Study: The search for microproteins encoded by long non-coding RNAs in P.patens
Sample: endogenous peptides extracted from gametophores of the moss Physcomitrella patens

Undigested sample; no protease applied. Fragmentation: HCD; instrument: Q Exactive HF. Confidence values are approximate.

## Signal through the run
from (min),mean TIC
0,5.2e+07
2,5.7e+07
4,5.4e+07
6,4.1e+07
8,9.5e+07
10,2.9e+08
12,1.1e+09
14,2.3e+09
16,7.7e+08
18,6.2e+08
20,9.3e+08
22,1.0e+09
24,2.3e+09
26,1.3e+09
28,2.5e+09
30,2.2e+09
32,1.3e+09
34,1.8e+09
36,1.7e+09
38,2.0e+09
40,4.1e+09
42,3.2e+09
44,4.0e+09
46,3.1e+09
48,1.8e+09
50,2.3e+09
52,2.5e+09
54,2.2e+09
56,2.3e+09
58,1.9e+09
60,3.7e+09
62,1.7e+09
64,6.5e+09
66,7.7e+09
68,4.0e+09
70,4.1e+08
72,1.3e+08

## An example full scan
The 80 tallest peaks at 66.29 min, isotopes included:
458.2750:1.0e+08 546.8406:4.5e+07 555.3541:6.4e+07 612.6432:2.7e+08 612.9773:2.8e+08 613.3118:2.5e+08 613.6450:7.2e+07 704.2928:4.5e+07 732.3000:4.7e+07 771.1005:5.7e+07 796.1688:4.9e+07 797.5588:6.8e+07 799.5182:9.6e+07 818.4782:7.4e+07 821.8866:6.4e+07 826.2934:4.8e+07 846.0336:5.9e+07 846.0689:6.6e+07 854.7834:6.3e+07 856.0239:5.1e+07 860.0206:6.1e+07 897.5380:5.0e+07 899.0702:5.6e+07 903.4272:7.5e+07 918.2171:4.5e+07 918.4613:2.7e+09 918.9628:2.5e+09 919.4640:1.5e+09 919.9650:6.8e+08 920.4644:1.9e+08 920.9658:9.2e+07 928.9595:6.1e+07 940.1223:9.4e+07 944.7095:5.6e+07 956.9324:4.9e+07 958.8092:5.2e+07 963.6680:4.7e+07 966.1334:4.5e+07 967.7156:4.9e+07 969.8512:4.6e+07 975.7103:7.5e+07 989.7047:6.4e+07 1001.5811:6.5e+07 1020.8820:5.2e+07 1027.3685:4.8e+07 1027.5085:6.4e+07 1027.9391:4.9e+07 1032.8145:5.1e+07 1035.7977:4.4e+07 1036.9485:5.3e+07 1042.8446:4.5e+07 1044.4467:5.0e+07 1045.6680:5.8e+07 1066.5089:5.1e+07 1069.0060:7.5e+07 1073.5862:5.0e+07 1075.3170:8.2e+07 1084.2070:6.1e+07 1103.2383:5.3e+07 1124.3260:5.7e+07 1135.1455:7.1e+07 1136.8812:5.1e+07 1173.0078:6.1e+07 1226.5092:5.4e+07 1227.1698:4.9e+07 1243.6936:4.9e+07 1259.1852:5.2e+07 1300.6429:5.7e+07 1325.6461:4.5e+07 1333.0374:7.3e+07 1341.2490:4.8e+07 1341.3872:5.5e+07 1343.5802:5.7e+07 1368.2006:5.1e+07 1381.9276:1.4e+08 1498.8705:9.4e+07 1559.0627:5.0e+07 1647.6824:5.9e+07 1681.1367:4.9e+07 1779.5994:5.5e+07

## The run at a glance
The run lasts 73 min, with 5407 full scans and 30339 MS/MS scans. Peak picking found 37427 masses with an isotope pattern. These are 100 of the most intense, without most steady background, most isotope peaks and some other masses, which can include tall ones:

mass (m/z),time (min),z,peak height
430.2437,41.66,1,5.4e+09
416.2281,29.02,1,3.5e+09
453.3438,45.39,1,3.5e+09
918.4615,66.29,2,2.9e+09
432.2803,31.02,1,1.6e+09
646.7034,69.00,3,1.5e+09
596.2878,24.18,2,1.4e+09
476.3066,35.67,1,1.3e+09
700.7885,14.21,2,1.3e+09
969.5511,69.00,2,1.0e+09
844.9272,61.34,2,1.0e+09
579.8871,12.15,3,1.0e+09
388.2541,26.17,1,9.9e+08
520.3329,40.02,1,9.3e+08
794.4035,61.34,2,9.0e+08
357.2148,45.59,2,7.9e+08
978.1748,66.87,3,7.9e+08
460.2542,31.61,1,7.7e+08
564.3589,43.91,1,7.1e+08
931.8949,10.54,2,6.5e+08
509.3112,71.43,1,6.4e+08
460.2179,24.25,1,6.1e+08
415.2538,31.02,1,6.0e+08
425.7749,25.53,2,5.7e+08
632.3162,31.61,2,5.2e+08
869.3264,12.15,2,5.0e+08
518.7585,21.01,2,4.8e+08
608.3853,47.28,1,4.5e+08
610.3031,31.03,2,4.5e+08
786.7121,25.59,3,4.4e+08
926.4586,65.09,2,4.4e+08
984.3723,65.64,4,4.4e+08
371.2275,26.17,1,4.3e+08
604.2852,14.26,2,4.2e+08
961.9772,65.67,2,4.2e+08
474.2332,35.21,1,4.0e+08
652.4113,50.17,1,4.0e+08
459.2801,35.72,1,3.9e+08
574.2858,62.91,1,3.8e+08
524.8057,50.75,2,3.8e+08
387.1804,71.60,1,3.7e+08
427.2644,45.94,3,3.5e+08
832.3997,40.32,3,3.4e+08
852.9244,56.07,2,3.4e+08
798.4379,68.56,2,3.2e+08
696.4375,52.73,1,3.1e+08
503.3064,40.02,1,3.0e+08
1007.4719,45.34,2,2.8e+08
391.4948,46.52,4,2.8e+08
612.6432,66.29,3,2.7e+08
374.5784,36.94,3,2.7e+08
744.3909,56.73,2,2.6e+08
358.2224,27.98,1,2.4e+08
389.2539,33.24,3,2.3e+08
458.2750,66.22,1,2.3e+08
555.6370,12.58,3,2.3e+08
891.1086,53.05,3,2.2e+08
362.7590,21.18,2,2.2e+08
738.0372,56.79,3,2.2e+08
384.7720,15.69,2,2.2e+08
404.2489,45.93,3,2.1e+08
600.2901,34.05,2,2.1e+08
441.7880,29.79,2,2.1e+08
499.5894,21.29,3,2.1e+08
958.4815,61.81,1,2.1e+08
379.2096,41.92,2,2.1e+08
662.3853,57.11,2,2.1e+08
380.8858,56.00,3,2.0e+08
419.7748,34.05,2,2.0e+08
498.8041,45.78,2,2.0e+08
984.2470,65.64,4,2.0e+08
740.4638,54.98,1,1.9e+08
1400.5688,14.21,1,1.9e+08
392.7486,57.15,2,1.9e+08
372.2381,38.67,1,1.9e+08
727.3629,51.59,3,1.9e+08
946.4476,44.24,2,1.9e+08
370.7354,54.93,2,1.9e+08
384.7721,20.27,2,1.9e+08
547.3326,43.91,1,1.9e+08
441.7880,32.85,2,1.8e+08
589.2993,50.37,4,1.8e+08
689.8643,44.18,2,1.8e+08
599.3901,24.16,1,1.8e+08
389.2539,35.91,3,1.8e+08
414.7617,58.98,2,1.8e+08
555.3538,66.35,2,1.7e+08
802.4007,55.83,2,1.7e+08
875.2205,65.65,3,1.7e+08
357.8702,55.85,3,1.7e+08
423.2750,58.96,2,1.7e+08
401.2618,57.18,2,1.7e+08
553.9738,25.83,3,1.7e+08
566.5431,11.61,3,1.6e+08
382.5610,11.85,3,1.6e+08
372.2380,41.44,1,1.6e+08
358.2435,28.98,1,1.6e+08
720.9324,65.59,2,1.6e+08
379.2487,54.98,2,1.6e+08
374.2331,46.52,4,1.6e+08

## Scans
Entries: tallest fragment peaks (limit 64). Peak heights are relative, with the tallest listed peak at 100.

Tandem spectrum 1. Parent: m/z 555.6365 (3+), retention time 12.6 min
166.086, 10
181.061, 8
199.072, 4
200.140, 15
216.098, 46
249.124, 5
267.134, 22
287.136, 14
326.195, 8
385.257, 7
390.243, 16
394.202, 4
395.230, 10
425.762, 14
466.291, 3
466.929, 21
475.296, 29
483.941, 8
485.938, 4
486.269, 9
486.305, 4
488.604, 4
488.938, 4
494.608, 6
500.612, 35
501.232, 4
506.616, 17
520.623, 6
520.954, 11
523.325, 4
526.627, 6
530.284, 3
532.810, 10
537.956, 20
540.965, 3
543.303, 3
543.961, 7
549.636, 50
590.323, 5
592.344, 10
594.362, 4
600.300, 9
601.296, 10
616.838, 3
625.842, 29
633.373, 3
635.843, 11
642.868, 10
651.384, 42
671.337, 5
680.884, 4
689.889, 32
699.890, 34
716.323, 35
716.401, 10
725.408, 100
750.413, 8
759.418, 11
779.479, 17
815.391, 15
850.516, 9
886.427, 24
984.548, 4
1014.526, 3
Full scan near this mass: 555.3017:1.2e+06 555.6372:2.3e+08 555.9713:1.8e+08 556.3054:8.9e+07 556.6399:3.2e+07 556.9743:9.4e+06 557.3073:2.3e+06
Proposed sequence: SQAKADDVAKGAKKTF [0.99]
Source protein: Uncharacterized protein (LOC112281944, A9RJU4)
Peak identities:
* 725.408 = y14^2+
* 549.636 = parent-H2O^3+
* 216.098 = b2
* 651.384 = y6
* 716.323 = b7
* 699.890 = b14^2+
* 689.889 = y13^2+
* 625.842 = y12^2+
* 475.296 = y9^2+
* 886.427 = b9
* 267.134 = y2
* 779.479 = y7
* 390.243 = y7^2+
* 815.391 = b8
* 200.140 = internal AK
* 425.762 = y8^2+
* 287.136 = b3
* 635.843 = b13^2+
* 395.230 = y3
* 166.086 = y1
* 532.810 = y10^2+
* 716.401 = y14-H2O^2+
* 601.296 = b6
* 850.516 = y8
* 486.269 = b5
* 483.941 = y14^3+
* 750.413 = b15^2+
* 326.195 = y6^2+
* 385.257 = internal KGAK
* 526.627 = y15^3+
* 249.124 = y2-H2O
* 590.323 = y11^2+
* 523.325 = y4
* 199.072 = b2-NH3
* 680.884 = y13-H2O^2+
* 594.362 = y5
* 1014.526 = b10
* 616.838 = y12-H2O^2+
* 633.373 = y6-H2O
* 466.291 = y9-H2O^2+

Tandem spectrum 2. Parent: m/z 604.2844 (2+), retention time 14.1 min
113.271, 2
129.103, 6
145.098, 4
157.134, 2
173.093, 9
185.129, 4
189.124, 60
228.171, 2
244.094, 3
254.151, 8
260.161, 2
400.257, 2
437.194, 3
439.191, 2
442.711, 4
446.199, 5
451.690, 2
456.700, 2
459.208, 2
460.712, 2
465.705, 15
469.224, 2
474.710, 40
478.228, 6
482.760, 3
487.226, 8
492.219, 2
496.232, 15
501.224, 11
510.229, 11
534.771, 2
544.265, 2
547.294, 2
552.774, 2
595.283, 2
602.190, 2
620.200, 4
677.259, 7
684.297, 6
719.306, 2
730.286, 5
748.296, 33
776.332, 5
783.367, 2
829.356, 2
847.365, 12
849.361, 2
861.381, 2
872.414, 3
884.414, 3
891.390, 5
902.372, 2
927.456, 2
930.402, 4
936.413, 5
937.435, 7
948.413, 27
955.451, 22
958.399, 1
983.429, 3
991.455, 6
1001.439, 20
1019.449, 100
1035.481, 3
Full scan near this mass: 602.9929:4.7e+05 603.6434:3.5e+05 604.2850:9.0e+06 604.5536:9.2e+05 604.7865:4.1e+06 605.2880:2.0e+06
Proposed sequence: ATVKM(+15.99)GGDDGALG [0.99]
Source protein: Plastocyanin, chloroplastic (PETE, Q9SXW9)
Peak identities:
* 1019.449 = b11
* 189.124 = y2
* 474.710 = b10^2+
* 948.413 = b10
* 955.451 = b11-CH4SO
* 1001.439 = b11-H2O
* 465.705 = b10-H2O^2+
* 501.224 = b11-H2O^2+
* 510.229 = b11^2+
* 173.093 = b2
* 254.151 = b3-H2O
* 991.455 = a11
* 446.199 = b9^2+
* 936.413 = y10
* 891.390 = b9
* 145.098 = a2
* 185.129 = internal AL
* 930.402 = b10-H2O
* 1035.481 = y11
* 244.094 = internal DGA
* 437.194 = b9-H2O^2+
* 884.414 = b10-CH4SO
* 872.414 = y10-CH4SO
* 157.134 = internal AL-CO
* 547.294 = b5
* 400.257 = b4
* 595.283 = parent-H2O^2+
* 228.171 = internal VK
* 260.161 = y3

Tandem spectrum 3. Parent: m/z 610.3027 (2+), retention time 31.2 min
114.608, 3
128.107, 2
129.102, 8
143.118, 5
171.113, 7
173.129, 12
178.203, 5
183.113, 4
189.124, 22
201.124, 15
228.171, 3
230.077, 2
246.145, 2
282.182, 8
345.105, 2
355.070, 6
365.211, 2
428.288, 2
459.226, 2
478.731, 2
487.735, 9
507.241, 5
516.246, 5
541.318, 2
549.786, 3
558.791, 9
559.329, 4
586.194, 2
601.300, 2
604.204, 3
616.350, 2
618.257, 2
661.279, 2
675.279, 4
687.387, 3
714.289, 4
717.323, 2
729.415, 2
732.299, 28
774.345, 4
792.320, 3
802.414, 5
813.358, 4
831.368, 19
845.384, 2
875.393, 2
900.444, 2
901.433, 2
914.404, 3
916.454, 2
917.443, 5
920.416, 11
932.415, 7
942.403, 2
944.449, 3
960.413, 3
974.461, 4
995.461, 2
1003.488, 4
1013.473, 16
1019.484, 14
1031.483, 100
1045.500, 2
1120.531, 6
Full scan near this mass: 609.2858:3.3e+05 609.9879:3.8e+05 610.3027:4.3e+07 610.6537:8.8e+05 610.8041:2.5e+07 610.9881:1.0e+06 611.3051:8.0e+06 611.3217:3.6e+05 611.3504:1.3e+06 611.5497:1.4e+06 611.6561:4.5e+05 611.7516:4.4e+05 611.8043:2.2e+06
Proposed sequence: VTVKMGADDGGLG [0.99]
Source protein: Plastocyanin (LOC112295042, A9RDX6)
Peak identities:
* 1031.483 = b11
* 189.124 = y2
* 1013.473 = b11-H2O
* 201.124 = b2
* 1019.484 = y11
* 173.129 = a2
* 920.416 = y10
* 487.735 = b10^2+
* 282.182 = b3-H2O
* 171.113 = y2-H2O
* 1120.531 = y12
* 507.241 = b11-H2O^2+
* 516.246 = b11^2+
* 917.443 = b9
* 802.414 = b8
* 183.113 = b2-H2O
* 974.461 = b10
* 559.329 = b5
* 1003.488 = a11
* 228.171 = internal VK
* 687.387 = b7
* 792.320 = y9
* 616.350 = b6
* 230.077 = internal DGG
* 459.226 = b9^2+
* 345.105 = internal DDGG
* 478.731 = b10-H2O^2+
* 601.300 = parent-H2O^2+
* 541.318 = b5-H2O
* 428.288 = b4
* 246.145 = y3
* 661.279 = y8

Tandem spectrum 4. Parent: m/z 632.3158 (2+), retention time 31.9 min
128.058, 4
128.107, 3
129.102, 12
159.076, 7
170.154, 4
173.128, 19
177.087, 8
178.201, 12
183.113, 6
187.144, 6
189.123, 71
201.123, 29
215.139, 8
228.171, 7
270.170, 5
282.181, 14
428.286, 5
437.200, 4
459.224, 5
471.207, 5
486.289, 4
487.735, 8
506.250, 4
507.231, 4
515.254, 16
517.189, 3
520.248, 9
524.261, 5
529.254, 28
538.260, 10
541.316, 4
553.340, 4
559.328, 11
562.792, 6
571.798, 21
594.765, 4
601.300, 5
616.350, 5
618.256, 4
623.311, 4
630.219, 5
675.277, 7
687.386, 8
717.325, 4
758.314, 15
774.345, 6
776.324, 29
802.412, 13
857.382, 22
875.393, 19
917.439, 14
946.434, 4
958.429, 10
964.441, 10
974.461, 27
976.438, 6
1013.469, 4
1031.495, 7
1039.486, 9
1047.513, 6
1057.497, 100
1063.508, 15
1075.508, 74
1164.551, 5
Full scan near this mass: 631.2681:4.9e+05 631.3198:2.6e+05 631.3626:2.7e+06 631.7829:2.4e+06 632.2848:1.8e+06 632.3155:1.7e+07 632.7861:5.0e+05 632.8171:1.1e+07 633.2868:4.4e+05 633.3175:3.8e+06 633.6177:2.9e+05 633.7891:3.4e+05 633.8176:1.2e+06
Proposed sequence: VTVKMGADDGTLG [0.99]
Source protein: Plastocyanin (LOC112274486, A9RT82)
Peak identities:
* 1057.497 = b11-H2O
* 1075.508 = b11
* 189.123 = y2
* 201.123 = b2
* 529.254 = b11-H2O^2+
* 974.461 = b10
* 173.128 = a2
* 1063.508 = y11
* 917.439 = b9
* 282.181 = b3-H2O
* 802.412 = b8
* 559.328 = b5
* 538.260 = b11^2+
* 964.441 = y10
* 487.735 = b10^2+
* 687.386 = b7
* 215.139 = internal TL
* 159.076 = internal GT
* 228.171 = internal VK
* 183.113 = b2-H2O
* 1047.513 = a11
* 187.144 = internal TL-CO
* 459.224 = b9^2+
* 428.286 = b4
* 1164.551 = y12
* 616.350 = b6
* 623.311 = parent-H2O^2+
* 946.434 = y10-H2O
* 541.316 = b5-H2O

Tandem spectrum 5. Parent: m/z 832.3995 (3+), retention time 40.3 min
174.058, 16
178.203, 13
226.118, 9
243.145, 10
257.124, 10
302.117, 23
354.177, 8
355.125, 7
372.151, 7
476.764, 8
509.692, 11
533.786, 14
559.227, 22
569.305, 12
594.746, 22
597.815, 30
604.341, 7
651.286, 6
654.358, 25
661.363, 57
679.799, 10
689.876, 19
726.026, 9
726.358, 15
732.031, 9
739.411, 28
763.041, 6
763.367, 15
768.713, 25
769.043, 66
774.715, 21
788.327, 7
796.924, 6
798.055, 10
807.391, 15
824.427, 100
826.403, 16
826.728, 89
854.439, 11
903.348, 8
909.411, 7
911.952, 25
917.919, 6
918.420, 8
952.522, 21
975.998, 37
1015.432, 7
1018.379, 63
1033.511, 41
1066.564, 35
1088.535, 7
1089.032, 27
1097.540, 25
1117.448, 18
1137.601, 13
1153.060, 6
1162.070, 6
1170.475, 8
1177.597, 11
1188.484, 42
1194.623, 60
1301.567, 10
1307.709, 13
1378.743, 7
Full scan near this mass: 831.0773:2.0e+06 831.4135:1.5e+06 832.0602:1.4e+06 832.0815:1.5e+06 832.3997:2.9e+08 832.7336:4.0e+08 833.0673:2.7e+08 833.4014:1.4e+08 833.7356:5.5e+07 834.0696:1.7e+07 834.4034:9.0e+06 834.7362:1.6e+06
Proposed sequence: (+42.01)-MQQDKDDDVALGANKYGTRSALG [0.99]
Source protein: Uncharacterized protein (LOC112281367, A9SPX3)
Peak identities:
* 824.427 = y8
* 826.728 = parent-NH3^3+
* 1018.379 = b8
* 1194.623 = y12
* 661.363 = y7
* 1188.484 = b10
* 1033.511 = y20^2+
* 975.998 = y19^2+
* 1066.564 = y10
* 597.815 = y12^2+
* 739.411 = y15^2+
* 1089.032 = y21-NH3^2+
* 911.952 = y18^2+
* 654.358 = y13^2+
* 1097.540 = y21^2+
* 302.117 = b2
* 559.227 = b9^2+
* 594.746 = b10^2+
* 774.715 = y22^3+
* 952.522 = y9
* 689.876 = y14^2+
* 1117.448 = b9
* 174.058 = b1
* 826.403 = parent-H2O^3+
* 533.786 = y10^2+
* 1307.709 = y13
* 1137.601 = y11
* 569.305 = y11^2+
* 854.439 = y17^2+
* 1177.597 = y12-NH3
* 509.692 = b8^2+
* 1301.567 = b11
* 243.145 = y5-H2O^2+
* 679.799 = b12^2+
* 257.124 = internal QQ
* 732.031 = y21^3+
* 918.420 = b16^2+ M+1
* 903.348 = b7
* 476.764 = y9^2+
* 1170.475 = b10-H2O
* 1088.535 = y21-H2O^2+
* 1378.743 = y14
* 372.151 = internal QQD
* 909.411 = b16-NH3^2+
* 788.327 = b6
* 604.341 = y6
* 796.924 = y16^2+
* 1153.060 = y22-NH3^2+
* 917.919 = b16^2+
* 651.286 = b11^2+

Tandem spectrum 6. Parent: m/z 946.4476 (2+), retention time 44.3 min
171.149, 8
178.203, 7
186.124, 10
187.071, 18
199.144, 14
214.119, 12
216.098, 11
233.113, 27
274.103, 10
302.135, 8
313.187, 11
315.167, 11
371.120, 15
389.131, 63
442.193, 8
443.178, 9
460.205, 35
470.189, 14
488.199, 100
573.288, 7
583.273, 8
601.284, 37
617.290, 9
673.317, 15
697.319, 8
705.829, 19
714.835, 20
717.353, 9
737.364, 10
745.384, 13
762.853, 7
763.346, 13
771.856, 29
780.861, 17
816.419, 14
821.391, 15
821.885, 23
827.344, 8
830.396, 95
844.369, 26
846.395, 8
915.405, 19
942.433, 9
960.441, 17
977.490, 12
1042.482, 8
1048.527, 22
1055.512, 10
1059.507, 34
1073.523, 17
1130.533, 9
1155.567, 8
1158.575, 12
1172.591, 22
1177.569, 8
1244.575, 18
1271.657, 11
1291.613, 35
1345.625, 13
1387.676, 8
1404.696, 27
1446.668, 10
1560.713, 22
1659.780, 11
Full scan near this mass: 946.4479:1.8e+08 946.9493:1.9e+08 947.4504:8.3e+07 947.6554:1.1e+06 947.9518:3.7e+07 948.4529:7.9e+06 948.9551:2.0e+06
Proposed sequence: DASDVINEAKSNTTNVVD [0.99]
Source protein: Uncharacterized protein (LOC112272658, A0A2K1IX92)
Peak identities:
* 488.199 = b5
* 830.396 = b16^2+
* 389.131 = b4
* 601.284 = b6
* 1291.613 = y12
* 460.205 = a5
* 771.856 = b15-H2O^2+
* 1404.696 = y13
* 233.113 = y2
* 844.369 = b8
* 821.885 = b16-NH3^2+
* 1560.713 = b15
* 1048.527 = y10
* 714.835 = b14-H2O^2+
* 915.405 = b9
* 187.071 = b2
* 1244.575 = b12
* 780.861 = b15^2+
* 371.120 = b4-H2O
* 673.317 = b13^2+
* 821.391 = b16-H2O^2+
* 470.189 = b5-H2O
* 199.144 = internal VV
* 1345.625 = b13
* 214.119 = internal NV
* 977.490 = y9
* 315.167 = internal TNV
* 313.187 = internal NVV
* 216.098 = internal NT
* 1659.780 = b16
* 1446.668 = b14
* 274.103 = b3
* 186.124 = internal NV-CO
* 1130.533 = b11
* 1177.569 = y11
* 583.273 = b6-H2O
* 827.344 = b8-NH3
* 697.319 = b7-H2O
* 1387.676 = y13-NH3
* 302.135 = internal SDV
* 171.149 = internal VV-CO
* 573.288 = a6

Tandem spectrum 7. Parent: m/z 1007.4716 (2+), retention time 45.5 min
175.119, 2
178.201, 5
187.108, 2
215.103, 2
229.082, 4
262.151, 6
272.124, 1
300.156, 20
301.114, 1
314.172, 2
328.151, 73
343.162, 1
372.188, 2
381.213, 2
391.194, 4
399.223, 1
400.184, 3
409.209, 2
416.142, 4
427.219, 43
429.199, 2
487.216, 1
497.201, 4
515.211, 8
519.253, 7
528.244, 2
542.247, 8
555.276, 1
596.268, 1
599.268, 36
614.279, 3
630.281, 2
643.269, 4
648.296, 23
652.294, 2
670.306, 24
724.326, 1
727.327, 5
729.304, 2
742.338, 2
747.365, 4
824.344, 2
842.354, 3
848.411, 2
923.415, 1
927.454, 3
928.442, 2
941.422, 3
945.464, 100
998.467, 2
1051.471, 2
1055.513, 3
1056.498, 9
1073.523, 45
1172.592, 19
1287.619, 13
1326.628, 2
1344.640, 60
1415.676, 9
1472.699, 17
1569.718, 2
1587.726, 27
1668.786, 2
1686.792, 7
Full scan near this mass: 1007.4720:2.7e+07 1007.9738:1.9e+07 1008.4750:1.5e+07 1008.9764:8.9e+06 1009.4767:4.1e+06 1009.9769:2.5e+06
Proposed sequence: (+42.01)-ADVVDGAGDVQPTVEQESR [0.99]
Source protein: Uncharacterized protein (LOC112283890, A0A2K1KEL5)
Peak identities:
* 945.464 = y8
* 328.151 = b3
* 1344.640 = y12
* 1073.523 = y9
* 427.219 = b4
* 599.268 = b6
* 1587.726 = y15
* 670.306 = b7
* 648.296 = y5
* 300.156 = a3
* 1172.592 = y10
* 1472.699 = y14
* 1287.619 = y11
* 1415.676 = y13
* 1056.498 = y9-NH3
* 542.247 = b5
* 519.253 = y4
* 1686.792 = y16
* 262.151 = y2
* 727.327 = b8
* 747.365 = y6
* 391.194 = y3
* 229.082 = b2
* 941.422 = b10
* 1055.513 = y9-H2O
* 842.354 = b9
* 400.184 = internal GDVQ
* 927.454 = y8-H2O
* 1569.718 = y15-H2O
* 998.467 = parent-H2O^2+
* 824.344 = b9-H2O
* 652.294 = b7-H2O
* 409.209 = b4-H2O
* 314.172 = internal DVV
* 928.442 = y8-NH3
* 848.411 = y7
* 1326.628 = y12-H2O
* 429.199 = internal DVVD
* 1051.471 = b11-H2O
* 215.103 = internal DV
* 187.108 = internal DV-CO
* 1668.786 = y16-H2O
* 630.281 = y5-H2O
* 175.119 = y1
* 343.162 = internal DVQ
* 301.114 = internal DGAG
* 923.415 = b10-H2O
* 555.276 = internal PTVEQ
* 399.223 = a4
* 272.124 = internal VDG

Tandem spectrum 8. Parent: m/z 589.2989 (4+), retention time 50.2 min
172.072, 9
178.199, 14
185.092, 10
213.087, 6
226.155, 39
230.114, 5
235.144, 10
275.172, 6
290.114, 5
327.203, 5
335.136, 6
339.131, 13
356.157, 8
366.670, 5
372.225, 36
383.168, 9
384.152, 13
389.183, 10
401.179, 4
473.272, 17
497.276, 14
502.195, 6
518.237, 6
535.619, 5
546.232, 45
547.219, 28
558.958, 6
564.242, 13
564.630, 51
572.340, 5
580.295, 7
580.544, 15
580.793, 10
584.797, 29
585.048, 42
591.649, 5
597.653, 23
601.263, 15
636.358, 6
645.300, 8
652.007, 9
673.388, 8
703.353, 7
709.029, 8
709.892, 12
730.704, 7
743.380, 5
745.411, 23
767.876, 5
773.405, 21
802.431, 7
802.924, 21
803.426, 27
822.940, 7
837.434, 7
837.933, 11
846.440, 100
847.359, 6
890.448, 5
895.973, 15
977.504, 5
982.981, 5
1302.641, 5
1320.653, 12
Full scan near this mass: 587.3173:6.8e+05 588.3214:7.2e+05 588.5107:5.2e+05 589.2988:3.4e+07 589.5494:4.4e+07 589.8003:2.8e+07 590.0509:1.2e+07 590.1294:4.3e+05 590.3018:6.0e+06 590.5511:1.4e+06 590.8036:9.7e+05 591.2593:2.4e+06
Proposed sequence: QTGNYVSDAFNRAKETVTPKQ [0.99]
Source protein: Uncharacterized protein (LOC112289950, A9SU25)
Peak identities:
* 846.440 = y15^2+
* 564.630 = y15^3+
* 546.232 = b5-H2O
* 585.048 = parent-NH3^4+
* 226.155 = internal PK
* 372.225 = y3
* 584.797 = parent-H2O^4+
* 547.219 = b5-NH3
* 803.426 = y14^2+ M+1
* 745.411 = y13^2+
* 597.653 = y16^3+
* 802.924 = y14^2+
* 473.272 = y4
* 895.973 = y16^2+
* 497.276 = y13^3+
* 564.242 = b5
* 384.152 = b4-NH3
* 709.892 = y12^2+
* 837.933 = y15-NH3^2+
* 652.007 = y17^3+
* 383.168 = b4-H2O
* 172.072 = internal GN
* 645.300 = b6-H2O
* 673.388 = y6
* 709.029 = y19^3+
* 837.434 = y15-H2O^2+
* 802.431 = y7
* 636.358 = y11^2+
* 335.136 = internal GNY
* 213.087 = b2-NH3
* 275.172 = y2
* 847.359 = b8-H2O
* 327.203 = internal TPK
* 535.619 = y14^3+
* 767.876 = b14-H2O^2+
* 230.114 = b2
* 982.981 = b18-H2O^2+
* 572.340 = y5
* 977.504 = y17^2+
* 401.179 = b4

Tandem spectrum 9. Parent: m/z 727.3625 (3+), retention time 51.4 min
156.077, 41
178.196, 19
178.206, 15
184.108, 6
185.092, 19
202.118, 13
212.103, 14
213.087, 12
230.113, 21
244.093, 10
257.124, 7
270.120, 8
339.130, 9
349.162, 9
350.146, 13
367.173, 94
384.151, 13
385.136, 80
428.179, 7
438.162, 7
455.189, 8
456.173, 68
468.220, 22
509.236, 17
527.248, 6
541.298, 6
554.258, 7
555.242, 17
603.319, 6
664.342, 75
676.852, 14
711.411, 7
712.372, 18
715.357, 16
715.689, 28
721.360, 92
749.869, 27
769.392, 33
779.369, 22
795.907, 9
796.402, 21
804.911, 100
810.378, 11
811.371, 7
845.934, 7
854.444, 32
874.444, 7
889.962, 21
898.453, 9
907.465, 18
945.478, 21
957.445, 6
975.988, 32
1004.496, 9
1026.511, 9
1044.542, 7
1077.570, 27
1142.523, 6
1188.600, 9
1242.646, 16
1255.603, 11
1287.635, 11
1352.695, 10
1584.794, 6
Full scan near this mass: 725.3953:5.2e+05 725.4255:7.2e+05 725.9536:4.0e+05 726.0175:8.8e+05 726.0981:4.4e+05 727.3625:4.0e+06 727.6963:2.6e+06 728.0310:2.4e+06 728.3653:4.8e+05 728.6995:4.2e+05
Proposed sequence: QTGDAVANAFQGLKDPVTPNH [0.99]
Source protein: Uncharacterized protein (LOC112289949, A9SU24)
Peak identities:
* 804.911 = y15^2+
* 367.173 = y3
* 721.360 = parent-H2O^3+
* 385.136 = b4-NH3
* 664.342 = y6
* 456.173 = b5-NH3
* 156.077 = y1
* 769.392 = y14^2+
* 975.988 = y19^2+
* 854.444 = y16^2+
* 749.869 = b15-H2O^2+
* 1077.570 = y10
* 468.220 = y4
* 779.369 = y7
* 889.962 = y17^2+
* 796.402 = y15-NH3^2+
* 230.113 = b2
* 712.372 = y13^2+
* 907.465 = y8
* 555.242 = b6-NH3
* 676.852 = y12^2+
* 212.103 = b2-H2O
* 384.151 = b4-H2O
* 202.118 = a2
* 350.146 = y3-NH3
* 213.087 = b2-NH3
* 810.378 = b9-H2O
* 1255.603 = b13-H2O
* 1352.695 = y12
* 244.093 = internal GDA
* 349.162 = y3-H2O
* 898.453 = b18-H2O^2+
* 1188.600 = y11-NH3
* 1026.511 = y20^2+
* 795.907 = y15-H2O^2+
* 1004.496 = b20-NH3^2+
* 270.120 = y2
* 455.189 = b5-H2O
* 554.258 = b6-H2O
* 845.934 = y16-NH3^2+
* 257.124 = internal ANA
* 603.319 = y11^2+
* 1142.523 = b12-H2O
* 957.445 = b10-H2O

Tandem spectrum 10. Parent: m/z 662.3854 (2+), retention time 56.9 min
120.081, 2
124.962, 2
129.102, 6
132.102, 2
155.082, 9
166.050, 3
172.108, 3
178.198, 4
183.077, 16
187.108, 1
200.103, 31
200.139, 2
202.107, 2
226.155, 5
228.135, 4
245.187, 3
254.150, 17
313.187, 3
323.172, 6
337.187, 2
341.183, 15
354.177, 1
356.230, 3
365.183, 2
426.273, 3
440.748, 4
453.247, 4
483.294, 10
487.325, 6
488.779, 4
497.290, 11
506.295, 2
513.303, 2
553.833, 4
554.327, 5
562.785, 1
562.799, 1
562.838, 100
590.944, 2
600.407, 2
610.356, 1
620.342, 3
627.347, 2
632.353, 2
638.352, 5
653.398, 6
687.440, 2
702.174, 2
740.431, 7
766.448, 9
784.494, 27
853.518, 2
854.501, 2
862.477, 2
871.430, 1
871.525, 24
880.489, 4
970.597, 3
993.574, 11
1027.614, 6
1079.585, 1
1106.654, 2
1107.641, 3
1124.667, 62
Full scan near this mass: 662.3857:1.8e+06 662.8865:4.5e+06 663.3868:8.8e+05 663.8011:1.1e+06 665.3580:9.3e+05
Proposed sequence: AQPGVSPSLKNLL [0.99]
Source protein: Ultraviolet-B-repressible protein (PHYPA_007818, A0A2K1KK46)
Peak identities:
* 562.838 = y11^2+
* 1124.667 = y11
* 200.103 = b2
* 784.494 = y7
* 871.525 = y8
* 254.150 = internal PGV
* 183.077 = b2-NH3
* 341.183 = internal PGVS
* 155.082 = internal PG
* 653.398 = internal PSLKNL
* 1027.614 = y10
* 487.325 = y4
* 554.327 = y11-NH3^2+
* 453.247 = b5
* 228.135 = internal NL
* 553.833 = y11-H2O^2+
* 1107.641 = y11-NH3
* 426.273 = internal PSLK
* 172.108 = a2
* 970.597 = y9
* 245.187 = y2
* 356.230 = internal LKN
* 200.139 = internal NL-CO
* 854.501 = y8-NH3
* 853.518 = y8-H2O
* 600.407 = y5
* 1106.654 = y11-H2O
* 687.440 = y6
* 132.102 = y1
* 354.177 = b4
* 187.108 = internal VS
* 1079.585 = b11

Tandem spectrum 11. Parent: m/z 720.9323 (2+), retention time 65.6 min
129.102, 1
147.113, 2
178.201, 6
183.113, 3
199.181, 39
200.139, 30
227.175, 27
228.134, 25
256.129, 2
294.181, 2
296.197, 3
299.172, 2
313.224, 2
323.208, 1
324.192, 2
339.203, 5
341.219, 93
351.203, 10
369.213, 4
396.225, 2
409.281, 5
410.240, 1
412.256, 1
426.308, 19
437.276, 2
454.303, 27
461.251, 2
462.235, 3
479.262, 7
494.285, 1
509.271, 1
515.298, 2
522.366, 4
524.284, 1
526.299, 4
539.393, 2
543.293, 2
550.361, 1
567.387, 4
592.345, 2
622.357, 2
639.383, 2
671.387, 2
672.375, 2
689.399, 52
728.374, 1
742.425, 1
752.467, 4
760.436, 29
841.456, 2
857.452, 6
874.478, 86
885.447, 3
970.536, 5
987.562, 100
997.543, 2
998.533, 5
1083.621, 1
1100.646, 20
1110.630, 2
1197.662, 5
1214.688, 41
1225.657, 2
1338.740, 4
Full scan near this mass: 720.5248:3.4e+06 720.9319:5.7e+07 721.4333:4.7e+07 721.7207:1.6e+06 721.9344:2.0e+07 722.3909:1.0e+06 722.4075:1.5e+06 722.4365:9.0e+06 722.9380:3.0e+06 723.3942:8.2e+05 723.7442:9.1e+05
Proposed sequence: LINIINAPLQGFK [0.99]
Source protein: Uncharacterized protein (LOC112291799, A0A2K1JIX3)
Peak identities:
* 987.562 = y9
* 341.219 = b3
* 874.478 = y8
* 689.399 = y6
* 1214.688 = y11
* 199.181 = a2
* 200.139 = internal IN-CO
* 760.436 = y7
* 227.175 = b2
* 454.303 = b4
* 228.134 = internal IN
* 1100.646 = y10
* 426.308 = a4
* 351.203 = y3
* 479.262 = y4
* 857.452 = y8-NH3
* 339.203 = internal PLQ
* 970.536 = y9-NH3
* 1197.662 = y11-NH3
* 752.467 = b7
* 567.387 = b5
* 462.235 = y4-NH3
* 147.113 = y1
* 437.276 = b4-NH3
* 396.225 = internal INAP
* 592.345 = y5
* 672.375 = y6-NH3
* 543.293 = internal PLQGF
* 324.192 = b3-NH3
* 539.393 = a5
* 299.172 = internal INA
* 313.224 = a3
* 294.181 = y2
* 461.251 = y4-H2O
* 410.240 = internal APLQ
* 550.361 = b5-NH3
* 323.208 = b3-H2O
* 1083.621 = y10-NH3
* 129.102 = y1-H2O
* 494.285 = y9^2+
* 412.256 = internal IINA

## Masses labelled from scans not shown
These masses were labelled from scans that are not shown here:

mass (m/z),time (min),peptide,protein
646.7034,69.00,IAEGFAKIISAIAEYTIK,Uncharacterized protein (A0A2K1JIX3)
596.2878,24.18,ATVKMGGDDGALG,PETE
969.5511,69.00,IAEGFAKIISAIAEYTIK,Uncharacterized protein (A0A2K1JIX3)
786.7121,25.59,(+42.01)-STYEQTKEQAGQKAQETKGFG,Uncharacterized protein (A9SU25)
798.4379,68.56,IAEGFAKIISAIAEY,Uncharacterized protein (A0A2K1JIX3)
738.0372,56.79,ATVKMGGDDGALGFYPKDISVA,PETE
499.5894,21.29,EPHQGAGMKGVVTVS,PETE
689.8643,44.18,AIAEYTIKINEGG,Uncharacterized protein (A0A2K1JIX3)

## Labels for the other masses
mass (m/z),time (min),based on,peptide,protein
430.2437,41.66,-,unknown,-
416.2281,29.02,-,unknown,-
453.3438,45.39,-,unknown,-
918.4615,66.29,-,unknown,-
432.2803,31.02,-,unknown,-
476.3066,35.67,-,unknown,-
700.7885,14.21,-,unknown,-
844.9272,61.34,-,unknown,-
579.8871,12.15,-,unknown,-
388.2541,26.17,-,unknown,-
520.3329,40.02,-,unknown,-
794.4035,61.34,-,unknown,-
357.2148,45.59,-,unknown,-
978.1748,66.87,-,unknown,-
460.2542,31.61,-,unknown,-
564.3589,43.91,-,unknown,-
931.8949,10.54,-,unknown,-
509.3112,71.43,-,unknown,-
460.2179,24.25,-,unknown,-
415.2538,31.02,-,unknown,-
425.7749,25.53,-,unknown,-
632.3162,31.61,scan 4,VTVKMGADDGTLG,Plastocyanin (A9RT82)
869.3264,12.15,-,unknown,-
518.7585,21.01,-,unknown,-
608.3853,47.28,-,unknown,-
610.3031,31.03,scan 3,VTVKMGADDGGLG,Plastocyanin (A9RDX6)
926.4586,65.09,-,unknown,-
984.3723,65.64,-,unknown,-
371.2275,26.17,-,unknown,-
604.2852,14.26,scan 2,ATVKM(+15.99)GGDDGALG,PETE
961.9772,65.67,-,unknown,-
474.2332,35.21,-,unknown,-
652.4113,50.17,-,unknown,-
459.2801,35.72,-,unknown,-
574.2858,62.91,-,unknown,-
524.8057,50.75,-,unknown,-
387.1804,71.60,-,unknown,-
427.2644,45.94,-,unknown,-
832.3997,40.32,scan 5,(+42.01)-MQQDKDDDVALGANKYGTRSALG,Uncharacterized protein (A9SPX3)
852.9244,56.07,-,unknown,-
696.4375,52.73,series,"probably an ethoxylated polymer, one of a series 44.026 Da apart in neutral mass",-
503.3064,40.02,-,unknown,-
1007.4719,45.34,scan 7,(+42.01)-ADVVDGAGDVQPTVEQESR,Uncharacterized protein (A0A2K1KEL5)
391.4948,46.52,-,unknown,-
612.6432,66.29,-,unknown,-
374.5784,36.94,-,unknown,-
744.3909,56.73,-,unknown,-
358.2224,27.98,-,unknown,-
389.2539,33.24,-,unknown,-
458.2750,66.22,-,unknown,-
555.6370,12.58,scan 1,SQAKADDVAKGAKKTF,Uncharacterized protein (A9RJU4)
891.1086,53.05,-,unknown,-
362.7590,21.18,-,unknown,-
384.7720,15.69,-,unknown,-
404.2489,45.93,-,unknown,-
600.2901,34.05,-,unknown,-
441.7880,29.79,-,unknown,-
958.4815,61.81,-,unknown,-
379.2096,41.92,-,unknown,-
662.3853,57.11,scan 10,AQPGVSPSLKNLL,Ultraviolet-B-repressible protein (A0A2K1KK46)
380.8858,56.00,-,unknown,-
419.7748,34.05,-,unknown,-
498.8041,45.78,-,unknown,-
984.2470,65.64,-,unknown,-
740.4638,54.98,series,"probably an ethoxylated polymer, one of a series 44.026 Da apart in neutral mass",-
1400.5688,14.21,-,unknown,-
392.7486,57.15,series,"probably an ethoxylated polymer, one of a series 44.026 Da apart in neutral mass",-
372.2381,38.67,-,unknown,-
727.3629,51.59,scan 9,QTGDAVANAFQGLKDPVTPNH,Uncharacterized protein (A9SU24)
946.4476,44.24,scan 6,DASDVINEAKSNTTNVVD,Uncharacterized protein (A0A2K1IX92)
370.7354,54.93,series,"probably an ethoxylated polymer, one of a series 44.026 Da apart in neutral mass",-
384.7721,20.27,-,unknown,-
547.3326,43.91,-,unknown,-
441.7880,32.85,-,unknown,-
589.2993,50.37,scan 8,QTGNYVSDAFNRAKETVTPKQ,Uncharacterized protein (A9SU25)
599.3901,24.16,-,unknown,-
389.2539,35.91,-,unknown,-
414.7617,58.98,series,"probably an ethoxylated polymer, one of a series 44.026 Da apart in neutral mass",-
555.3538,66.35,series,"probably an ethoxylated polymer, one of a series 44.026 Da apart in neutral mass",-
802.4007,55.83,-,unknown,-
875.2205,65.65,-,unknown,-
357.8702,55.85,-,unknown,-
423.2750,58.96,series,"probably an ethoxylated polymer, one of a series 44.026 Da apart in neutral mass",-
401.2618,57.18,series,"probably an ethoxylated polymer, one of a series 44.026 Da apart in neutral mass",-
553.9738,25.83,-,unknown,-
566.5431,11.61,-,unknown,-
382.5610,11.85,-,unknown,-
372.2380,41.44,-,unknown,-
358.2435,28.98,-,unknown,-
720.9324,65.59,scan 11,LINIINAPLQGFK,Uncharacterized protein (A0A2K1JIX3)
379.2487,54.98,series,"probably an ethoxylated polymer, one of a series 44.026 Da apart in neutral mass",-
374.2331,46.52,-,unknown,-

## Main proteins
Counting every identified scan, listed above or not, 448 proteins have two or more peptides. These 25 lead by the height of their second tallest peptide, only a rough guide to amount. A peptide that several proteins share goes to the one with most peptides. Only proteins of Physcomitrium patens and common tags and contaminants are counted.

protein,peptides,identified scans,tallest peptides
"Uncharacterized protein (LOC112291799, A0A2K1JIX3)",194,313,1.5e+09 3.2e+08 1.8e+08
"Plastocyanin, chloroplastic (PETE, Q9SXW9)",84,201,1.4e+09 2.2e+08 2.1e+08
"Uncharacterized protein (LOC112289950, A9SU25)",37,85,4.4e+08 1.8e+08 1.2e+08
"Ultraviolet-B-repressible protein (PHYPA_007818, A0A2K1KK46)",24,60,2.1e+08 1.5e+08 1.4e+08
"Uncharacterized protein (LOC112272658, A0A2K1IX92)",112,230,1.9e+08 1.3e+08 1.2e+08
"Photosystem I iron-sulfur center (psaC, Q6YXQ2)",40,138,1.4e+08 7.4e+07 5.6e+07
"Uncharacterized protein (LOC112275815, A9SVQ5)",71,114,7.5e+07 7.0e+07 4.6e+07
"Uncharacterized protein (LOC112290713, A9S6V7)",25,65,1.1e+08 6.3e+07 5.8e+07
"NAD-dependent epimerase/dehydratase domain-containing protein (LOC112281831, A9T619)",6,14,6.4e+07 5.4e+07 4.8e+06
"Uncharacterized protein (LOC112283890, A0A2K1KEL5)",16,29,2.8e+08 5.2e+07 4.9e+06
"Plastocyanin (LOC112274486, A9RT82)",66,106,5.2e+08 4.7e+07 3.6e+07
"Fructose-bisphosphate aldolase (LOC112274252, A0A2K1IRE6)",27,50,7.9e+07 4.7e+07 2.7e+07
"Uncharacterized protein (LOC112281367, A9SPX3)",20,56,3.4e+08 4.5e+07 4.1e+07
"Uncharacterized protein (LOC112281375, A9SPV7)",25,49,5.3e+07 4.5e+07 4.0e+07
"Photosystem II reaction center protein H (psbH, Q6YXN1)",5,23,8.2e+07 4.5e+07 2.6e+07
"Uncharacterized protein (LOC112281944, A9RJU4)",45,80,2.3e+08 4.3e+07 4.2e+07
"Plastocyanin (LOC112295042, A9RDX6)",39,80,4.5e+08 4.0e+07 2.4e+07
"Anaerobic nitrite reductase GLB0 (GLB0, Q9M630)",12,24,7.4e+07 3.8e+07 2.9e+07
"Protein groES (LOC112290075, A9T2E1)",10,13,5.0e+07 3.8e+07 2.2e+07
"Uncharacterized protein (LOC112275967, A0A2K1IKE2)",68,115,6.2e+07 3.7e+07 3.4e+07
"Photosystem I reaction center subunit II, chloroplastic (LOC112280092, A0A2K1KTI1)",43,77,9.5e+07 3.6e+07 2.6e+07
"Uncharacterized protein (LOC112280824, A9TMN8)",18,42,3.8e+07 3.6e+07 2.4e+07
"PSI-K (LOC112280125, A0A2K1KU02)",41,70,4.4e+07 3.4e+07 3.0e+07
"Malate dehydrogenase (LOC112280991, A0A2K1KPB8)",18,30,1.1e+08 3.4e+07 5.2e+06
"Uncharacterized protein (LOC112275912, A0A2K1IJ93)",67,110,5.2e+07 3.3e+07 1.4e+07